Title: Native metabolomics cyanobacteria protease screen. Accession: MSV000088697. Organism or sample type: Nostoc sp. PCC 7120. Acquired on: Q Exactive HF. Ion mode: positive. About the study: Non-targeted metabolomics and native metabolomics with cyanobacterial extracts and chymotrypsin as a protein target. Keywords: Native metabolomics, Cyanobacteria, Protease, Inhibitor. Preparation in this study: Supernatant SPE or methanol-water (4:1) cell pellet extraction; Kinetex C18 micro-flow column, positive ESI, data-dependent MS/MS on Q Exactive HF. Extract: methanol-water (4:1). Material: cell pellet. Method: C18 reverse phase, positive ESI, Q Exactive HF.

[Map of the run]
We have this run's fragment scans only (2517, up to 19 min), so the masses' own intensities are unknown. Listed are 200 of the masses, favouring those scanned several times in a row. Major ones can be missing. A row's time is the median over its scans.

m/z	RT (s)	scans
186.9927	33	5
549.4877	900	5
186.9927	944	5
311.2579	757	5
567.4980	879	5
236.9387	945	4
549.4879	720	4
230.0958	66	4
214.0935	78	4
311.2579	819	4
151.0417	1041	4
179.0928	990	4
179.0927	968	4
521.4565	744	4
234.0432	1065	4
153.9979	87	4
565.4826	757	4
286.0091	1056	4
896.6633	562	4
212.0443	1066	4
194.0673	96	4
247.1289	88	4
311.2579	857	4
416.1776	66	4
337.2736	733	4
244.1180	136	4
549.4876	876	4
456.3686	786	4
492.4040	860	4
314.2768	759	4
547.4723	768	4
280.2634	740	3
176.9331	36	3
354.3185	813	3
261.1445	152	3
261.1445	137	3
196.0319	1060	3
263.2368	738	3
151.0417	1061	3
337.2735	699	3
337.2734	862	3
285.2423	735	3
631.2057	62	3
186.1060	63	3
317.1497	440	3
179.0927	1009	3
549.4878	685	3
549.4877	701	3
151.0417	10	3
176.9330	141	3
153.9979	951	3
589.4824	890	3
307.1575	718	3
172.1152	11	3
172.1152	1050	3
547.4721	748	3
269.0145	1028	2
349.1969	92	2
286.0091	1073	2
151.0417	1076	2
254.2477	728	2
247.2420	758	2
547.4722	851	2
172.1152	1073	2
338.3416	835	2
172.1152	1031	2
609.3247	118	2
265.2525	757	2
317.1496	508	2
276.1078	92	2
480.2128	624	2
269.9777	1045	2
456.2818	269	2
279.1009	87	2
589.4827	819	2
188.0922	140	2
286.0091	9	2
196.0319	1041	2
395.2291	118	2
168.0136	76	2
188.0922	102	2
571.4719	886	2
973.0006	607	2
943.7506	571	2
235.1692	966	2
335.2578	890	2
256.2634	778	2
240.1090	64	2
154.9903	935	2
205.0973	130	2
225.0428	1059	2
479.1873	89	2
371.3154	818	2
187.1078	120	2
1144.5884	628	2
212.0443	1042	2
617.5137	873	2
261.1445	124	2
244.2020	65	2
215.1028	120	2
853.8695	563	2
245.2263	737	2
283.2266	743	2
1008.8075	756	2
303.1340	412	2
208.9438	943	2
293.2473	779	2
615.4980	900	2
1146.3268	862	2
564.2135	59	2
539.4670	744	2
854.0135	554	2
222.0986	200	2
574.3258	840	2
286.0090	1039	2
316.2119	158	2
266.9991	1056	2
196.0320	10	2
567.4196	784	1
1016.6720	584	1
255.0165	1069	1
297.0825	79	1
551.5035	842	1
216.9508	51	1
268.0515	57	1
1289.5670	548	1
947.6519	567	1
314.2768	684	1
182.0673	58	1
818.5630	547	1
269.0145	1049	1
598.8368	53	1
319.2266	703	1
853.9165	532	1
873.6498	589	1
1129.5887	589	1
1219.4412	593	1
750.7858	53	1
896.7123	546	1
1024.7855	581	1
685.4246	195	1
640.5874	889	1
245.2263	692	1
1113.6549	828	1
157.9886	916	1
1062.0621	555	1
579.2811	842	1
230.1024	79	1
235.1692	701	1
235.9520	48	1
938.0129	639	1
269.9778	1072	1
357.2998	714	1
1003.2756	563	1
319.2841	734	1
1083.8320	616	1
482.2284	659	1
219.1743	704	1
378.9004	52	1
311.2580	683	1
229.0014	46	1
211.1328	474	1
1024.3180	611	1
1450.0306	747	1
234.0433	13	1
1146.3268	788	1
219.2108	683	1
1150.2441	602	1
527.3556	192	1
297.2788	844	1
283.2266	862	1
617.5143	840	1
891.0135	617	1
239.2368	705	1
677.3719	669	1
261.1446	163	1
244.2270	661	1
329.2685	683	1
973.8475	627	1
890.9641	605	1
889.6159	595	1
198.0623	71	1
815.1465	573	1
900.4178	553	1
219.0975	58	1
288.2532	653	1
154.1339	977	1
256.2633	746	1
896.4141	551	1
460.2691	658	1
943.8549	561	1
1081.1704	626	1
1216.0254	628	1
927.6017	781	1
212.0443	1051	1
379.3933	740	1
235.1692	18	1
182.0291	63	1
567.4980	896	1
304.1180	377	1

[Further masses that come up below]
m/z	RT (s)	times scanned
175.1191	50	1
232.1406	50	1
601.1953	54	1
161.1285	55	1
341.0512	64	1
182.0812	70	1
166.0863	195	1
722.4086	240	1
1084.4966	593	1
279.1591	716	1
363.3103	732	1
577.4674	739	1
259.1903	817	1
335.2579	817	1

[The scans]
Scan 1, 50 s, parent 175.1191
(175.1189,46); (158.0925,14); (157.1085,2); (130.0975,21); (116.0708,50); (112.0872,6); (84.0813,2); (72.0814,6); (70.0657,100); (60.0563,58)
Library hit: Arginine; C6H14N4O2; [M+H]+; N=C(N)NCCCC(N)C(=O)O.
Peak formulas, by exact mass: 70.0657 C4H8N+; 72.0814 C4H10N+; 112.0872 C5H10N3+; 116.0708 C5H10NO2+ (*CCCC(N)C(=O)O); 130.0975 C5H12N3O+; 157.1085 C6H13N4O+; 158.0925 C6H12N3O2+; 175.1189 C6H15N4O2+ (precursor)

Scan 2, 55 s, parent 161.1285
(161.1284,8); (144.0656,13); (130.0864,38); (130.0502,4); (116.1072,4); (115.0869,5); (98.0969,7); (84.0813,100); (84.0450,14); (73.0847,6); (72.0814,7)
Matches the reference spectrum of N-Methyllysine. Formula C7H16N2O2, ion [M+H]+, structure CNCCCCC(N)C(=O)O. Regioisomers cannot be ruled out by MS2.
Peak formulas, by exact mass: 84.0813 C5H10N+; 98.0969 C6H12N+; 116.1072 C6H14NO+; 130.0864 C6H12NO2+; 161.1284 C7H17N2O2+ (precursor)

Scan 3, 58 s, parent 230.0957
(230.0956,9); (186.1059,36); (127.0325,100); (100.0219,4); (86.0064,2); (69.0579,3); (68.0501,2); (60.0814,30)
Neutral formula C9H15N3O2S ([M+H]+); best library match Ergothioneine, SMILES [nH]1cc(CC(C(=O)[O-])[N+](C)(C)C)[nH]c1=S. Regioisomers cannot be ruled out by MS2. (Organic acids and derivatives / Carboxylic acids and derivatives).
Peak formulas, by exact mass: 60.0814 C3H10N+ protonated trimethylamine; 68.0501 C4H6N+; 86.0064 C3H4NS+; 100.0219 C4H6NS+; 127.0325 C5H7N2S+; 186.1059 C8H16N3S+; 230.0956 C9H16N3O2S+ (precursor)

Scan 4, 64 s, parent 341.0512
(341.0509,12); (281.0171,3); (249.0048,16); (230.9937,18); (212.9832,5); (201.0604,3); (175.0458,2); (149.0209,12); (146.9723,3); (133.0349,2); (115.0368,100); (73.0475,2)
[M+Na]+ of C9H18O10S; probably O=S(=O)(O)CC1OC(OCC(O)CO)C(O)C(O)C1O or a near isomer. Estimated probability 0.71. Class: Glycerolipids.
Peak formulas, by exact mass: 115.0368 C3H8NaO3+; 249.0048 C6H10NaO7S+; 341.0509 C9H18NaO10S+ (precursor)

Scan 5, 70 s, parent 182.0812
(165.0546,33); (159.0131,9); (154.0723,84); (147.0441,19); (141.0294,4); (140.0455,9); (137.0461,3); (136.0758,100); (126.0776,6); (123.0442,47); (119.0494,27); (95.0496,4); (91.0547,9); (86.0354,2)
Likely Tyrosine, NC(Cc1ccc(O)cc1)C(=O)O (C9H11NO3, [M+H]+). Estimated probability 0.88. Class: Carboxylic acids and derivatives.
Ranked candidates for C9H11NO3 [M+H]+: Tyrosine, NC(Cc1ccc(O)cc1)C(=O)O: 88%; none of these: 12%
Peak formulas, by exact mass: 91.0547 C7H7+ benzyl/tropylium; 119.0494 C8H7O+; 123.0442 C7H7O2+; 136.0758 C8H10NO+ tyrosine immonium; 147.0441 C9H7O2+; 165.0546 C9H9O3+

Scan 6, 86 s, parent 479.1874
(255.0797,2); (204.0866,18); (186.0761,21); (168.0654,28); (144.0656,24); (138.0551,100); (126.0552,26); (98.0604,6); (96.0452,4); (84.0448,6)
[M+H-H2O]+ of C19H32N2O13; probably (NAG)(NAM)-None, CC(=O)NC1C(OC2C(CO)OC(O)C(NC(C)=O)C2OC(C)C(=O)O)OC(CO)C(O)C1O or a near isomer. Estimated probability 0.82. Class: Organooxygen compounds.
Ranked candidates: (NAG)(NAM)-None, CC(=O)NC1C(OC2C(CO)OC(O)C(NC(C)=O)C2OC(C)C(=O)O)OC(CO)C(O)C1O as [M+H-H2O]+: 48%; (NAG)(anNAM)-None, CC(=O)NC1C(OC2C3COC(O3)C(NC(C)=O)C2OC(C)C(=O)O)OC(CO)C(O)C1O as [M+H]+: 7%; beta-MurNAc-(1->4)-GlcpNAc, CC(=O)NC1C(O)OC(CO)C(OC2OC(CO)C(O)C(OC(C)C(=O)O)C2NC(C)=O)C1O as [M+H-H2O]+: 7%; CC(=O)NC1C(OC(=O)C(C)OC2C(O)C(CO)OC(O)C2NC(C)=O)OC(CO)C(O)C1O as [M+H-H2O]+: 3%; none of these: 35%
Peak formulas, by exact mass: 84.0448 C4H6NO+; 96.0452 C5H6NO+; 98.0604 C5H8NO+; 126.0552 C6H8NO2+; 138.0551 C7H8NO2+; 144.0656 C6H10NO3+; 168.0654 C8H10NO3+; 186.0761 C8H12NO4+; 204.0866 C8H14NO5+

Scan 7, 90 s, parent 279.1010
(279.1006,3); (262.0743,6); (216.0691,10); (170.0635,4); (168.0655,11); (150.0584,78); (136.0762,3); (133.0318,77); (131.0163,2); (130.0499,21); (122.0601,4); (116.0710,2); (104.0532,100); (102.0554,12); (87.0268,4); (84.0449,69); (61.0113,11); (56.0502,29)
Neutral formula C10H18N2O5S ([M+H]+); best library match gamma-Glutamylmethionine, SMILES CSCCC(N=C(O)CCC(N)C(=O)O)C(=O)O. A positional isomer or stereoisomer could give the same spectrum.
Peak formulas, by exact mass: 56.0502 C3H6N+; 61.0113 C2H5S+; 84.0449 C4H6NO+; 87.0268 C4H7S+; 102.0554 C4H8NO2+ (*CCC(N)C(=O)O); 104.0532 C4H10NS+; 122.0601 C7H8NO+; 130.0499 C5H8NO3+; 131.0163 C5H7O2S+; 133.0318 C5H9O2S+ (*C(CCSC)C(=O)O); 150.0584 C5H12NO2S+; 168.0655 C8H10NO3+; 170.0635 C8H12NOS+; 216.0691 C9H14NO3S+; 262.0743 C10H16NO5S+; 279.1006 C10H19N2O5S+ (precursor)

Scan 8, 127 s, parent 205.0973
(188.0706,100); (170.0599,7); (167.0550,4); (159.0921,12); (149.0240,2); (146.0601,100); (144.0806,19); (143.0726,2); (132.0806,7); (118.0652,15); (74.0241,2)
Putatively Tryptophan (C11H12N2O2, [M+H]+): NC(Cc1c[nH]c2ccccc12)C(=O)O The spectrum does not separate it from O=C(O)CNCc1c[nH]c2ccccc12.
Peak formulas, by exact mass: 74.0241 C2H4NO2+; 118.0652 C8H8N+; 132.0806 C9H10N+; 144.0806 C10H10N+; 146.0601 C9H8NO+; 159.0921 C10H11N2+; 170.0599 C11H8NO+; 188.0706 C11H10NO2+

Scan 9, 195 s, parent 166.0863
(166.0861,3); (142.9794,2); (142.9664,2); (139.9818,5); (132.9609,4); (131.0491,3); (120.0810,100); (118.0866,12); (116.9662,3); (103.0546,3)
[M+H]+ of C9H11NO2; probably Phenylalanine, NC(Cc1ccccc1)C(=O)O or a near isomer. Estimated probability 0.71. Class: Carboxylic acids and derivatives.
Ranked candidates for C9H11NO2 [M+H]+: Phenylalanine, NC(Cc1ccccc1)C(=O)O: 45%; none of these: 55%
Peak formulas, by exact mass: 120.0810 C8H10N+; 166.0861 C9H12NO2+ (precursor)

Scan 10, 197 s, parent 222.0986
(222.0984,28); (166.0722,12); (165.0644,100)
[M+H]+ of C9H11N5O2; best candidate, uncertain: Isosepiapterin, CCC(=O)C1=Nc2c([nH]c(N)nc2=O)NC1. Estimated probability 0.54. Class: Pteridines and derivatives.
Ranked candidates: Isosepiapterin, CCC(=O)C1=Nc2c([nH]c(N)nc2=O)NC1 as [M+H]+: 54%; Dihydrobiopterin, CC(O)C(O)C1=Nc2c([nH]c(N)nc2=O)NC1 as [M+H-H2O]+: 3%; none of these: 43%
Peak formulas, by exact mass: 165.0644 C6H7N5O+•; 166.0722 C6H8N5O+; 222.0984 C9H12N5O2+ (precursor)

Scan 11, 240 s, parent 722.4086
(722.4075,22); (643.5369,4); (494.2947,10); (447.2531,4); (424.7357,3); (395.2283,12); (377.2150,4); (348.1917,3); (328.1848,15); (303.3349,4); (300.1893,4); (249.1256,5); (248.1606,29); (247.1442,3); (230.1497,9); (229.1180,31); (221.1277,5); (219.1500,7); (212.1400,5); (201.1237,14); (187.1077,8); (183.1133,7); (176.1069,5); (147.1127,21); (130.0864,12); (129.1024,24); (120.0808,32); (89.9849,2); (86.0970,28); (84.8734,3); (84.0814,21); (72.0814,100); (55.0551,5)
Tentatively CC(C)CC(NC(=O)C(CC(=O)O)NC(=O)C(NC(=O)C(N)C(C)C)C(C)O)C(=O)NC(Cc1ccccc1)C(=O)NC(CCCCN)C(=O)O or a related isomer (C34H55N7O10, [M+H]+). Estimated probability 0.52.
Peak formulas, by exact mass: 55.0551 C4H7+; 72.0814 C4H10N+; 84.0814 C5H10N+; 86.0970 C5H12N+; 120.0808 C8H10N+; 129.1024 C6H13N2O+; 130.0864 C6H12NO2+; 147.1127 C6H15N2O2+; 176.1069 C11H14NO+; 183.1133 C9H15N2O2+; 187.1077 C8H15N2O3+; 201.1237 C9H17N2O3+; 212.1400 C10H18N3O2+; 219.1500 C13H19N2O+; 229.1180 C8H15N5O3+•; 230.1497 C10H20N3O3+; 248.1606 C10H22N3O4+; 377.2150 C14H29N6O6+; 395.2283 C18H35O9+; 494.2947 C19H40N7O8+; 722.4075 C34H56N7O10+ (precursor)

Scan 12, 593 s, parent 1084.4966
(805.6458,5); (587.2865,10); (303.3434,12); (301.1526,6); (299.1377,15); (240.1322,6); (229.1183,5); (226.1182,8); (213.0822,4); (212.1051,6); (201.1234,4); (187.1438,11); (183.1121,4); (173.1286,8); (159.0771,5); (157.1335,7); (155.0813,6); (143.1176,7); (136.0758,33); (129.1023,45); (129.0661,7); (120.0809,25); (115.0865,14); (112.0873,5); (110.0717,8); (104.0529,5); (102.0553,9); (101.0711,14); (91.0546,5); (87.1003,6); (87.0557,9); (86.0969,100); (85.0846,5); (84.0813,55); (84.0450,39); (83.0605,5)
[M+K]+ of C50H71N13O12; probably Angiotensin ii, CCC(C)C(NC(=O)C(Cc1ccc(O)cc1)NC(=O)C(NC(=O)C(CCCNC(=N)N)NC(=O)C(N)CC(=O)O)C(C)C)C(=O)NC(Cc1cnc[nH]1)C(=O)N1CCCC1C(=O)NC(Cc1ccccc1)C(=O)O or a near isomer. Estimated probability 0.77.
Ranked candidates for C50H71N13O12 [M+K]+: Angiotensin ii, CCC(C)C(NC(=O)C(Cc1ccc(O)cc1)NC(=O)C(NC(=O)C(CCCNC(=N)N)NC(=O)C(N)CC(=O)O)C(C)C)C(=O)NC(Cc1cnc[nH]1)C(=O)N1CCCC1C(=O)NC(Cc1ccccc1)C(=O)O: 38%; none of these: 62%
Peak formulas, by exact mass: 83.0605 C4H7N2+; 84.0450 C4H6NO+; 84.0813 C5H10N+; 86.0969 C5H12N+; 87.0557 C3H7N2O+; 91.0546 C7H7+; 101.0711 C4H9N2O+; 102.0553 C4H8NO2+; 110.0717 C5H8N3+; 112.0873 C5H10N3+; 115.0865 C5H11N2O+; 120.0809 C8H10N+; 129.0661 C5H9N2O2+; 129.1023 C6H13N2O+; 136.0758 C8H10NO+; 143.1176 C7H15N2O+; 155.0813 C7H11N2O2+; 157.1335 C8H17N2O+; 159.0771 C6H11N2O3+; 173.1286 C8H17N2O2+; 187.1438 C9H19N2O2+; 212.1051 C9H19KNO2+

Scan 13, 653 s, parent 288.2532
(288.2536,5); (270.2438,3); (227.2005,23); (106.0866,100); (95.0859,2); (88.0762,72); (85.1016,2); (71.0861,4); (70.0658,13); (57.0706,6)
Level 2: Lauryl diethanolamide | C16H33NO3 | [M+H]+ | CCCCCCCCCCCC(=O)N(CCO)CCO Branching and double-bond position are not determined by this spectrum.
Peak formulas, by exact mass: 57.0706 C4H9+; 70.0658 C4H8N+; 71.0861 C5H11+; 85.1016 C6H13+; 88.0762 C4H10NO+; 95.0859 C7H11+; 106.0866 C4H12NO2+; 227.2005 C14H27O2+; 270.2438 C16H32NO2+; 288.2536 C16H34NO3+ (precursor)

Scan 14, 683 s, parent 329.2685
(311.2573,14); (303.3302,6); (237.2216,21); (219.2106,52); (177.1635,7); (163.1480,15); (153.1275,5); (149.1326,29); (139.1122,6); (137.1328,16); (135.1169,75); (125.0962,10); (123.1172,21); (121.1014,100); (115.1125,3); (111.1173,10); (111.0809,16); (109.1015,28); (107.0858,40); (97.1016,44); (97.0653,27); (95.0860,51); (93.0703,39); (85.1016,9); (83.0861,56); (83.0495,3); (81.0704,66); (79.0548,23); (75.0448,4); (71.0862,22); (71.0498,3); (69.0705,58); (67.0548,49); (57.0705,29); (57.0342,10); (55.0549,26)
[M+H]+ of MG 16:1, C19H36O4. Estimated probability 0.98.
Peak formulas, by exact mass: 55.0549 C4H7+; 57.0342 C3H5O+; 57.0705 C4H9+; 67.0548 C5H7+; 69.0705 C5H9+; 71.0862 C5H11+; 79.0548 C6H7+; 81.0704 C6H9+; 83.0861 C6H11+; 85.1016 C6H13+; 93.0703 C7H9+; 95.0860 C7H11+; 97.0653 C6H9O+; 97.1016 C7H13+; 107.0858 C8H11+; 109.1015 C8H13+; 111.0809 C7H11O+; 111.1173 C8H15+; 121.1014 C9H13+; 123.1172 C9H15+; 125.0962 C8H13O+; 135.1169 C10H15+; 137.1328 C10H17+; 139.1122 C9H15O+; 149.1326 C11H17+; 153.1275 C10H17O+; 163.1480 C12H19+; 177.1635 C13H21+; 219.2106 C16H27+; 237.2216 C16H29O+

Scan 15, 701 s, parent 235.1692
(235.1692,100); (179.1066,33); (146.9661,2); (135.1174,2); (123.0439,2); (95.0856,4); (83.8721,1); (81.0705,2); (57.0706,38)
Tentatively 3,5-Ditert-butyl-4-hydroxybenzaldehyde, CC(C)(C)c1cc(C=O)cc(C(C)(C)C)c1O or a related isomer (C15H22O2, [M+H]+). Estimated probability 0.58.
Ranked candidates for C15H22O2 [M+H]+: 3,5-Ditert-butyl-4-hydroxybenzaldehyde, CC(C)(C)c1cc(C=O)cc(C(C)(C)C)c1O: 44%; 3,5-Di-tert-butylsalicylaldehyde, CC(C)(C)c1cc(C=O)c(O)c(C(C)(C)C)c1: 6%; none of these: 50%
Peak formulas, by exact mass: 57.0706 C4H9+; 81.0705 C6H9+; 95.0856 C7H11+; 123.0439 C7H7O2+; 135.1174 C10H15+; 179.1066 C11H15O2+; 235.1692 C15H23O2+ (precursor)

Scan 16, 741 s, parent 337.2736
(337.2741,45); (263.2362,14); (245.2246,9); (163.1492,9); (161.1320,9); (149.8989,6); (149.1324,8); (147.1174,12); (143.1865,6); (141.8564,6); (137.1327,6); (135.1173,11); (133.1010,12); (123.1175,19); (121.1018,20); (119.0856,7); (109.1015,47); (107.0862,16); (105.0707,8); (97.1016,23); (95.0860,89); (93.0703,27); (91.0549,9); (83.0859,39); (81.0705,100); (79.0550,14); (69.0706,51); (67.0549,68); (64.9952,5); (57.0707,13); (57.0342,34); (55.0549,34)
[M+H-H2O]+ of MG 18:2, C21H38O4. Estimated probability 0.91.
Peak formulas, by exact mass: 55.0549 C4H7+; 57.0342 C3H5O+; 57.0707 C4H9+; 67.0549 C5H7+; 69.0706 C5H9+; 79.0550 C6H7+; 81.0705 C6H9+; 83.0859 C6H11+; 91.0549 C7H7+; 93.0703 C7H9+; 95.0860 C7H11+; 97.1016 C7H13+; 105.0707 C8H9+; 107.0862 C8H11+; 109.1015 C8H13+; 119.0856 C9H11+; 121.1018 C9H13+; 123.1175 C9H15+; 133.1010 C10H13+; 135.1173 C10H15+; 137.1327 C10H17+; 147.1174 C11H15+; 149.1324 C11H17+; 161.1320 C12H17+; 163.1492 C12H19+; 337.2741 C21H37O3+ (precursor)

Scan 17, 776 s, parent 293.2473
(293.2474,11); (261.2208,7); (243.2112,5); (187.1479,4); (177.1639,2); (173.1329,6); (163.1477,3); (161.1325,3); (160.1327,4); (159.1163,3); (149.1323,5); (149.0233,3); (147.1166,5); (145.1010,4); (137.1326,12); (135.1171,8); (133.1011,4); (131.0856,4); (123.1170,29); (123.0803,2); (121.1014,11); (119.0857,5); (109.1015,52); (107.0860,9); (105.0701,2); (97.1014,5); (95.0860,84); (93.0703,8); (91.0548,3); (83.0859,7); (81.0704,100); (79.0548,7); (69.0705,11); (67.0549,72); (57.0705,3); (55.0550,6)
Tentatively the lipid FA 18:3 methyl ester (C19H32O2, [M+H]+). Estimated probability 0.84.
Peak formulas, by exact mass: 55.0550 C4H7+; 67.0549 C5H7+; 69.0705 C5H9+; 79.0548 C6H7+; 81.0704 C6H9+; 83.0859 C6H11+; 93.0703 C7H9+; 95.0860 C7H11+; 97.1014 C7H13+; 107.0860 C8H11+; 109.1015 C8H13+; 119.0857 C9H11+; 121.1014 C9H13+; 123.1170 C9H15+; 131.0856 C10H11+; 133.1011 C10H13+; 135.1171 C10H15+; 137.1326 C10H17+; 145.1010 C11H13+; 147.1166 C11H15+; 149.1323 C11H17+; 243.2112 C18H27+; 293.2474 C19H33O2+ (precursor)

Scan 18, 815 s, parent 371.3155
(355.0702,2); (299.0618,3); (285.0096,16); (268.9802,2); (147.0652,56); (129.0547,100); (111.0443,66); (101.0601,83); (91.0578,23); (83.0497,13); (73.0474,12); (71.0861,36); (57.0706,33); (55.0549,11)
[M+H]+ of Di(2-ethylhexyl) adipate (C22H42O4); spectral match. CCCCC(CC)COC(=O)CCCCC(=O)OCC(CC)CCCC No standard was run, so an isomer is possible.
Peak formulas, by exact mass: 55.0549 C4H7+; 57.0706 C4H9+ (*CCCC); 71.0861 C5H11+; 83.0497 C5H7O+; 101.0601 C5H9O2+; 111.0443 C6H7O2+; 129.0547 C6H9O3+; 147.0652 C6H11O4+

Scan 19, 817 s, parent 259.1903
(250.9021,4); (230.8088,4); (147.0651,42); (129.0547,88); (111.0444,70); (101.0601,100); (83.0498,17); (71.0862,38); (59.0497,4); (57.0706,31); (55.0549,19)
[M+H]+ of C14H26O4; probably Mono(2-ethylhexyl) adipate, CCCCC(CC)COC(=O)CCCCC(=O)O or a near isomer. Estimated probability 0.83. Class: Fatty Acyls.
Ranked candidates for C14H26O4 [M+H]+: Mono(2-ethylhexyl) adipate, CCCCC(CC)COC(=O)CCCCC(=O)O: 40%; Diisobutyl adipate, CC(C)COC(=O)CCCCC(=O)OCC(C)C: 4%; none of these: 56%
Peak formulas, by exact mass: 55.0549 C4H7+; 57.0706 C4H9+; 59.0497 C3H7O+; 71.0862 C5H11+; 83.0498 C5H7O+; 101.0601 C5H9O2+; 111.0444 C6H7O2+; 129.0547 C6H9O3+; 147.0651 C6H11O4+

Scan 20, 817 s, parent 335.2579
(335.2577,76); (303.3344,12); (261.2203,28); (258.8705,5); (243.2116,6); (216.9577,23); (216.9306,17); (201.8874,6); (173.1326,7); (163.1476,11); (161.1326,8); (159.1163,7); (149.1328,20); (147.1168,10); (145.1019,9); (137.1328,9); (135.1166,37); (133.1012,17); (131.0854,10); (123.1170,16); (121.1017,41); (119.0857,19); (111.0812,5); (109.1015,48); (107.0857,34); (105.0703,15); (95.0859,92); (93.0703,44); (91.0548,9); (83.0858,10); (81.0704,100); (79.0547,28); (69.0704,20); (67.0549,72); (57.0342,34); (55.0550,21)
Tentatively the lipid MG 18:3 (C21H36O4, [M+H-H2O]+). Estimated probability 0.59.
Peak formulas, by exact mass: 55.0550 C4H7+; 57.0342 C3H5O+; 67.0549 C5H7+; 69.0704 C5H9+; 79.0547 C6H7+; 81.0704 C6H9+; 83.0858 C6H11+; 91.0548 C7H7+; 93.0703 C7H9+; 95.0859 C7H11+; 105.0703 C8H9+; 107.0857 C8H11+; 109.1015 C8H13+; 111.0812 C7H11O+; 119.0857 C9H11+; 121.1017 C9H13+; 123.1170 C9H15+; 131.0854 C10H11+; 133.1012 C10H13+; 135.1166 C10H15+; 137.1328 C10H17+; 145.1019 C11H13+; 147.1168 C11H15+; 149.1328 C11H17+; 161.1326 C12H17+; 173.1326 C13H17+; 243.2116 C18H27+; 335.2577 C21H35O3+ (precursor)

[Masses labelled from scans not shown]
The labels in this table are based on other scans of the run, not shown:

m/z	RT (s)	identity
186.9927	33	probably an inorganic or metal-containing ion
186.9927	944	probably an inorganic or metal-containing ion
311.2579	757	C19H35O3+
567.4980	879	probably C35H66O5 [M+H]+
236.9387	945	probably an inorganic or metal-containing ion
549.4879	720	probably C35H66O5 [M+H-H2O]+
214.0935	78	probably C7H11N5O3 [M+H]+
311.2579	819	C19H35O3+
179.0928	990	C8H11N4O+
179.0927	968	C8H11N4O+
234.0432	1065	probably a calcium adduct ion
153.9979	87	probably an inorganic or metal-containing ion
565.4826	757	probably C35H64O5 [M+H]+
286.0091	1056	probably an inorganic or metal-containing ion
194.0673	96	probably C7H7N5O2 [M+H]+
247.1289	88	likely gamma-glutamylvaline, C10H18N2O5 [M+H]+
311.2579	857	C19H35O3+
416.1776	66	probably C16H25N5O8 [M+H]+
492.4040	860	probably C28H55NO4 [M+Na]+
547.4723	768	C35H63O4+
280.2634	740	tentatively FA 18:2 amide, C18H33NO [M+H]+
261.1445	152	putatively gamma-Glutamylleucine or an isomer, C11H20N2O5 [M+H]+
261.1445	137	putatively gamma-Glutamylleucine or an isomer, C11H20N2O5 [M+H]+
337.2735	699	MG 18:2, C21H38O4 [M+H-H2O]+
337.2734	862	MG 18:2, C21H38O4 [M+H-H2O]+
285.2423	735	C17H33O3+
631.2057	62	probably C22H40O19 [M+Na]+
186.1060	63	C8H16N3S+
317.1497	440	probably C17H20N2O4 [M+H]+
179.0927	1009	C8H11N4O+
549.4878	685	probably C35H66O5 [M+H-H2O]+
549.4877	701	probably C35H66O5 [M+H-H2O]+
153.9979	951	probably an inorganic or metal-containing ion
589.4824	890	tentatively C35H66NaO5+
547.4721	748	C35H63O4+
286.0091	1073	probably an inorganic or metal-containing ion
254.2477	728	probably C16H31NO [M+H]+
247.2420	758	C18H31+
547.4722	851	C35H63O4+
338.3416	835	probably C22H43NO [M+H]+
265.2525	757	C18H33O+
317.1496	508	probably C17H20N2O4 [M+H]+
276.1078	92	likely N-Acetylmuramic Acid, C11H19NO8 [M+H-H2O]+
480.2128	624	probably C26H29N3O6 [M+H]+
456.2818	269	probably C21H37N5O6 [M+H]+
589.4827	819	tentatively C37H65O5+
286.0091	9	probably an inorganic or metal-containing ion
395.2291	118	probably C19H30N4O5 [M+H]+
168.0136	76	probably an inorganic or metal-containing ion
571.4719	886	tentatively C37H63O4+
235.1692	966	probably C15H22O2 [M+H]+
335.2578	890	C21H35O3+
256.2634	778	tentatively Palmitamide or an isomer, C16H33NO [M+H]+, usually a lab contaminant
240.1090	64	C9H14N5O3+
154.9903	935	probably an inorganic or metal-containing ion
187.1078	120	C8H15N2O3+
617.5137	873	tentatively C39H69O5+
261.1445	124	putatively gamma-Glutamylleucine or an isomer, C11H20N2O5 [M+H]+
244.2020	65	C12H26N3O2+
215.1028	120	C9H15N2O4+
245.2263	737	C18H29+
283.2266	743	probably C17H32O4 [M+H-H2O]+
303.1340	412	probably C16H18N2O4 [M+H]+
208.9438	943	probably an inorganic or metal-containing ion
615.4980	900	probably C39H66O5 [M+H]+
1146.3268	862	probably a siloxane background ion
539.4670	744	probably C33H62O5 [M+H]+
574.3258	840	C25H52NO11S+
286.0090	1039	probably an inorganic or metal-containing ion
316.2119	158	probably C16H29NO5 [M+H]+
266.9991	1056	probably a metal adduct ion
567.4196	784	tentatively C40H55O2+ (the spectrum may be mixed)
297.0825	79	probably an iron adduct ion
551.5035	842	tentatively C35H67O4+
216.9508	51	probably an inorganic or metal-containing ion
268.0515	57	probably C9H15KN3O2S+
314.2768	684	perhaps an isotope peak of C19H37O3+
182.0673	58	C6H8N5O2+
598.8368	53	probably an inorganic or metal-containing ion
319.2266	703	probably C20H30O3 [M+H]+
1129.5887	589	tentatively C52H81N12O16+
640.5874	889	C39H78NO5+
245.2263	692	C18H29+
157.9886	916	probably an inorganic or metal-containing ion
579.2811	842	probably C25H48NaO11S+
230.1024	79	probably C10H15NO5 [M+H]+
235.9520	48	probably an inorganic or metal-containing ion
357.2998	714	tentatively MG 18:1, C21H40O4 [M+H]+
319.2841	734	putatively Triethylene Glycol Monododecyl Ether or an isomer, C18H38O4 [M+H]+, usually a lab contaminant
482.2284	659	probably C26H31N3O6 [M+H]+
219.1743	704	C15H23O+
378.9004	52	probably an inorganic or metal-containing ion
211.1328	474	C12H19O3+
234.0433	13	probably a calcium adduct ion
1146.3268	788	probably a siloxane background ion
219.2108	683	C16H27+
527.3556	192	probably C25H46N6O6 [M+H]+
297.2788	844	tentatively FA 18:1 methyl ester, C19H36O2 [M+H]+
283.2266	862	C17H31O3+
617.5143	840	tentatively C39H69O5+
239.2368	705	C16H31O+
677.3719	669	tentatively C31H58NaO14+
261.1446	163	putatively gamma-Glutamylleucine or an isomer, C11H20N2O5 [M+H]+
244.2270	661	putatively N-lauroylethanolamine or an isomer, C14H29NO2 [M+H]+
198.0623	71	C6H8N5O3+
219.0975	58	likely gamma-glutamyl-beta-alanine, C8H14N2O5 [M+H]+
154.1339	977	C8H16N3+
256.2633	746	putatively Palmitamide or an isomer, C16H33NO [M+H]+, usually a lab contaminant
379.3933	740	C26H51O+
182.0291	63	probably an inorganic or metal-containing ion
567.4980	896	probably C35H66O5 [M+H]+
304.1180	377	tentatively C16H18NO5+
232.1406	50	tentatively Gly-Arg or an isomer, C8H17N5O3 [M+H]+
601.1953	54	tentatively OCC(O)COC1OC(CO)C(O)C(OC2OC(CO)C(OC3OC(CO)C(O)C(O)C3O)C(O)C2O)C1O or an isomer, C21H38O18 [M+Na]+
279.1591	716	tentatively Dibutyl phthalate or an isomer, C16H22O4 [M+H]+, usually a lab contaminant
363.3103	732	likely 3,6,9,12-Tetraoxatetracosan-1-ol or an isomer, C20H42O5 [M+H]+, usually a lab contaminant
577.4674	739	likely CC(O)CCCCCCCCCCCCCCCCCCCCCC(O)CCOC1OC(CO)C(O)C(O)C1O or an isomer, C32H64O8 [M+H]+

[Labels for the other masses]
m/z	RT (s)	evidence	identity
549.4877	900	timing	probably [M+H-H2O]+ of the molecule that gives 567.4980 (C35H66O5)
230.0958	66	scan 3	putatively Ergothioneine, C9H15N3O2S [M+H]+
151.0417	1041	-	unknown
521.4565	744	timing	probably [M+H-H2O]+ of the molecule that gives 539.4670 (C33H62O5)
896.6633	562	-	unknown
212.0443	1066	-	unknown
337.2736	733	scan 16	MG 18:2, C21H38O4 [M+H-H2O]+
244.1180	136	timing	probably [M+H-NH3]+ of the molecule that gives 261.1445 (putatively gamma-Glutamylleucine or an isomer)
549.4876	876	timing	probably [M+H-H2O]+ of the molecule that gives 567.4980 (C35H66O5)
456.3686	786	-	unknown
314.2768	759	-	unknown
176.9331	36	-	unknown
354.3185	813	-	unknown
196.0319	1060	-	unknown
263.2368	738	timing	probably [M+H-NH3]+ of the molecule that gives 280.2634 (tentatively FA 18:2 amide)
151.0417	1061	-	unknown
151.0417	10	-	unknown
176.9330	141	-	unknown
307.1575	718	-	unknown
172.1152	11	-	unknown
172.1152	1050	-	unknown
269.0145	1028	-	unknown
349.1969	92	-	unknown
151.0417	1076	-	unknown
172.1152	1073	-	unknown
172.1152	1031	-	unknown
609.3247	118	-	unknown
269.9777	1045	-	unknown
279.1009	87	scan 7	putatively gamma-Glutamylmethionine, C10H18N2O5S [M+H]+
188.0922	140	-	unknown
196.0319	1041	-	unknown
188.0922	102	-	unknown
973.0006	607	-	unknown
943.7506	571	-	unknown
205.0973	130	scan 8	putatively Tryptophan or an isomer, C11H12N2O2 [M+H]+
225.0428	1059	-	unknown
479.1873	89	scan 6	likely (NAG)(NAM)-None or an isomer, C19H32N2O13 [M+H-H2O]+
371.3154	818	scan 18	putatively Di(2-ethylhexyl) adipate, C22H42O4 [M+H]+, usually a lab contaminant
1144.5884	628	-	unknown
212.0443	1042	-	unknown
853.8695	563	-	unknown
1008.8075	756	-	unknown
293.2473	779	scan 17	tentatively FA 18:3 methyl ester, C19H32O2 [M+H]+
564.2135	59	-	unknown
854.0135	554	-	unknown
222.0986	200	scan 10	tentatively Isosepiapterin, C9H11N5O2 [M+H]+
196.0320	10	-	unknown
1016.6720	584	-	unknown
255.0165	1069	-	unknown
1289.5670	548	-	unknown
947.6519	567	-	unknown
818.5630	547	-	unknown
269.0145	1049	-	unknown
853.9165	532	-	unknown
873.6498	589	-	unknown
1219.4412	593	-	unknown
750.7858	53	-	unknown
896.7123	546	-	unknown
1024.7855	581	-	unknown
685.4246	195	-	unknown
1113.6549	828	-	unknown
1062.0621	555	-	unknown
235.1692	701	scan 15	tentatively 3,5-Ditert-butyl-4-hydroxybenzaldehyde or an isomer, C15H22O2 [M+H]+, usually a lab contaminant
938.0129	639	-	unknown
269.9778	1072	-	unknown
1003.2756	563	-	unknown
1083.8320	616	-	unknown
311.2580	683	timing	probably [M+H-H2O]+ of the molecule that gives 329.2685 (MG 16:1)
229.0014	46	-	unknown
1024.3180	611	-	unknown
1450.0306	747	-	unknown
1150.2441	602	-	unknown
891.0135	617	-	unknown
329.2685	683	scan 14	MG 16:1, C19H36O4 [M+H]+
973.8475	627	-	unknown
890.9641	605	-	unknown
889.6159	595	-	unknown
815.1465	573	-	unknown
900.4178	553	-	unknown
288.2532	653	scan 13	putatively Lauryl diethanolamide or an isomer, C16H33NO3 [M+H]+, usually a lab contaminant
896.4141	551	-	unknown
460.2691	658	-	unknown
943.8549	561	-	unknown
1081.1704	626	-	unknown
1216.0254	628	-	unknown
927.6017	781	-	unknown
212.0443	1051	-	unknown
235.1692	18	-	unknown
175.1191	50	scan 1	putatively Arginine, C6H14N4O2 [M+H]+
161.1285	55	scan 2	putatively N-Methyllysine, C7H16N2O2 [M+H]+
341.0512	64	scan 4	likely O=S(=O)(O)CC1OC(OCC(O)CO)C(O)C(O)C1O or an isomer, C9H18O10S [M+Na]+
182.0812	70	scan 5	likely Tyrosine, C9H11NO3 [M+H]+
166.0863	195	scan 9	likely Phenylalanine or an isomer, C9H11NO2 [M+H]+
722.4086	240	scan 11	tentatively CC(C)CC(NC(=O)C(CC(=O)O)NC(=O)C(NC(=O)C(N)C(C)C)C(C)O)C(=O)NC(Cc1ccccc1)C(=O)NC(CCCCN)C(=O)O or an isomer, C34H55N7O10 [M+H]+
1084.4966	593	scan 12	likely Angiotensin ii or an isomer, C50H71N13O12 [M+K]+
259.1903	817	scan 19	likely Mono(2-ethylhexyl) adipate or an isomer, C14H26O4 [M+H]+, usually a lab contaminant
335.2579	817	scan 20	tentatively MG 18:3, C21H36O4 [M+H-H2O]+

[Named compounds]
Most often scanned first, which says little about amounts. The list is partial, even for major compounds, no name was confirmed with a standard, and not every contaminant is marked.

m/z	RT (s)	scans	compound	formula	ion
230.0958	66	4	putatively Ergothioneine	C9H15N3O2S	[M+H]+
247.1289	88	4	likely gamma-glutamylvaline	C10H18N2O5	[M+H]+
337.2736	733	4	MG 18:2	C21H38O4	[M+H-H2O]+
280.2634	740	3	tentatively FA 18:2 amide	C18H33NO	[M+H]+
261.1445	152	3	putatively gamma-Glutamylleucine or an isomer	C11H20N2O5	[M+H]+
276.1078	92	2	likely N-Acetylmuramic Acid	C11H19NO8	[M+H-H2O]+
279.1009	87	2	putatively gamma-Glutamylmethionine	C10H18N2O5S	[M+H]+
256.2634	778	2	tentatively Palmitamide or an isomer, usually a lab contaminant	C16H33NO	[M+H]+
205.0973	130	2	putatively Tryptophan or an isomer	C11H12N2O2	[M+H]+
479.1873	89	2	likely (NAG)(NAM)-None or an isomer	C19H32N2O13	[M+H-H2O]+
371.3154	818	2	putatively Di(2-ethylhexyl) adipate, usually a lab contaminant	C22H42O4	[M+H]+
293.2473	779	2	tentatively FA 18:3 methyl ester	C19H32O2	[M+H]+
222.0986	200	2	tentatively Isosepiapterin	C9H11N5O2	[M+H]+
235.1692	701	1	tentatively 3,5-Ditert-butyl-4-hydroxybenzaldehyde or an isomer, usually a lab contaminant	C15H22O2	[M+H]+
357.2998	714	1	tentatively MG 18:1	C21H40O4	[M+H]+
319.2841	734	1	putatively Triethylene Glycol Monododecyl Ether or an isomer, usually a lab contaminant	C18H38O4	[M+H]+
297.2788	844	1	tentatively FA 18:1 methyl ester	C19H36O2	[M+H]+
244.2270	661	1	putatively N-lauroylethanolamine or an isomer	C14H29NO2	[M+H]+
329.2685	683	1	MG 16:1	C19H36O4	[M+H]+
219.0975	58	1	likely gamma-glutamyl-beta-alanine	C8H14N2O5	[M+H]+
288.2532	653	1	putatively Lauryl diethanolamide or an isomer, usually a lab contaminant	C16H33NO3	[M+H]+
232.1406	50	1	tentatively Gly-Arg or an isomer	C8H17N5O3	[M+H]+
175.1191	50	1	putatively Arginine	C6H14N4O2	[M+H]+
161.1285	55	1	putatively N-Methyllysine	C7H16N2O2	[M+H]+
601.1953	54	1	tentatively OCC(O)COC1OC(CO)C(O)C(OC2OC(CO)C(OC3OC(CO)C(O)C(O)C3O)C(O)C2O)C1O or an isomer	C21H38O18	[M+Na]+
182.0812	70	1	likely Tyrosine	C9H11NO3	[M+H]+
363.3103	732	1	likely 3,6,9,12-Tetraoxatetracosan-1-ol or an isomer, usually a lab contaminant	C20H42O5	[M+H]+
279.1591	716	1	tentatively Dibutyl phthalate or an isomer, usually a lab contaminant	C16H22O4	[M+H]+
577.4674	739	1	likely CC(O)CCCCCCCCCCCCCCCCCCCCCC(O)CCOC1OC(CO)C(O)C(O)C1O or an isomer	C32H64O8	[M+H]+
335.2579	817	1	tentatively MG 18:3	C21H36O4	[M+H-H2O]+
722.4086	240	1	tentatively CC(C)CC(NC(=O)C(CC(=O)O)NC(=O)C(NC(=O)C(N)C(C)C)C(C)O)C(=O)NC(Cc1ccccc1)C(=O)NC(CCCCN)C(=O)O or an isomer	C34H55N7O10	[M+H]+
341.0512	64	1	likely O=S(=O)(O)CC1OC(OCC(O)CO)C(O)C(O)C1O or an isomer	C9H18O10S	[M+Na]+
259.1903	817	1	likely Mono(2-ethylhexyl) adipate or an isomer, usually a lab contaminant	C14H26O4	[M+H]+
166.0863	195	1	likely Phenylalanine or an isomer	C9H11NO2	[M+H]+
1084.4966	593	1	likely Angiotensin ii or an isomer	C50H71N13O12	[M+K]+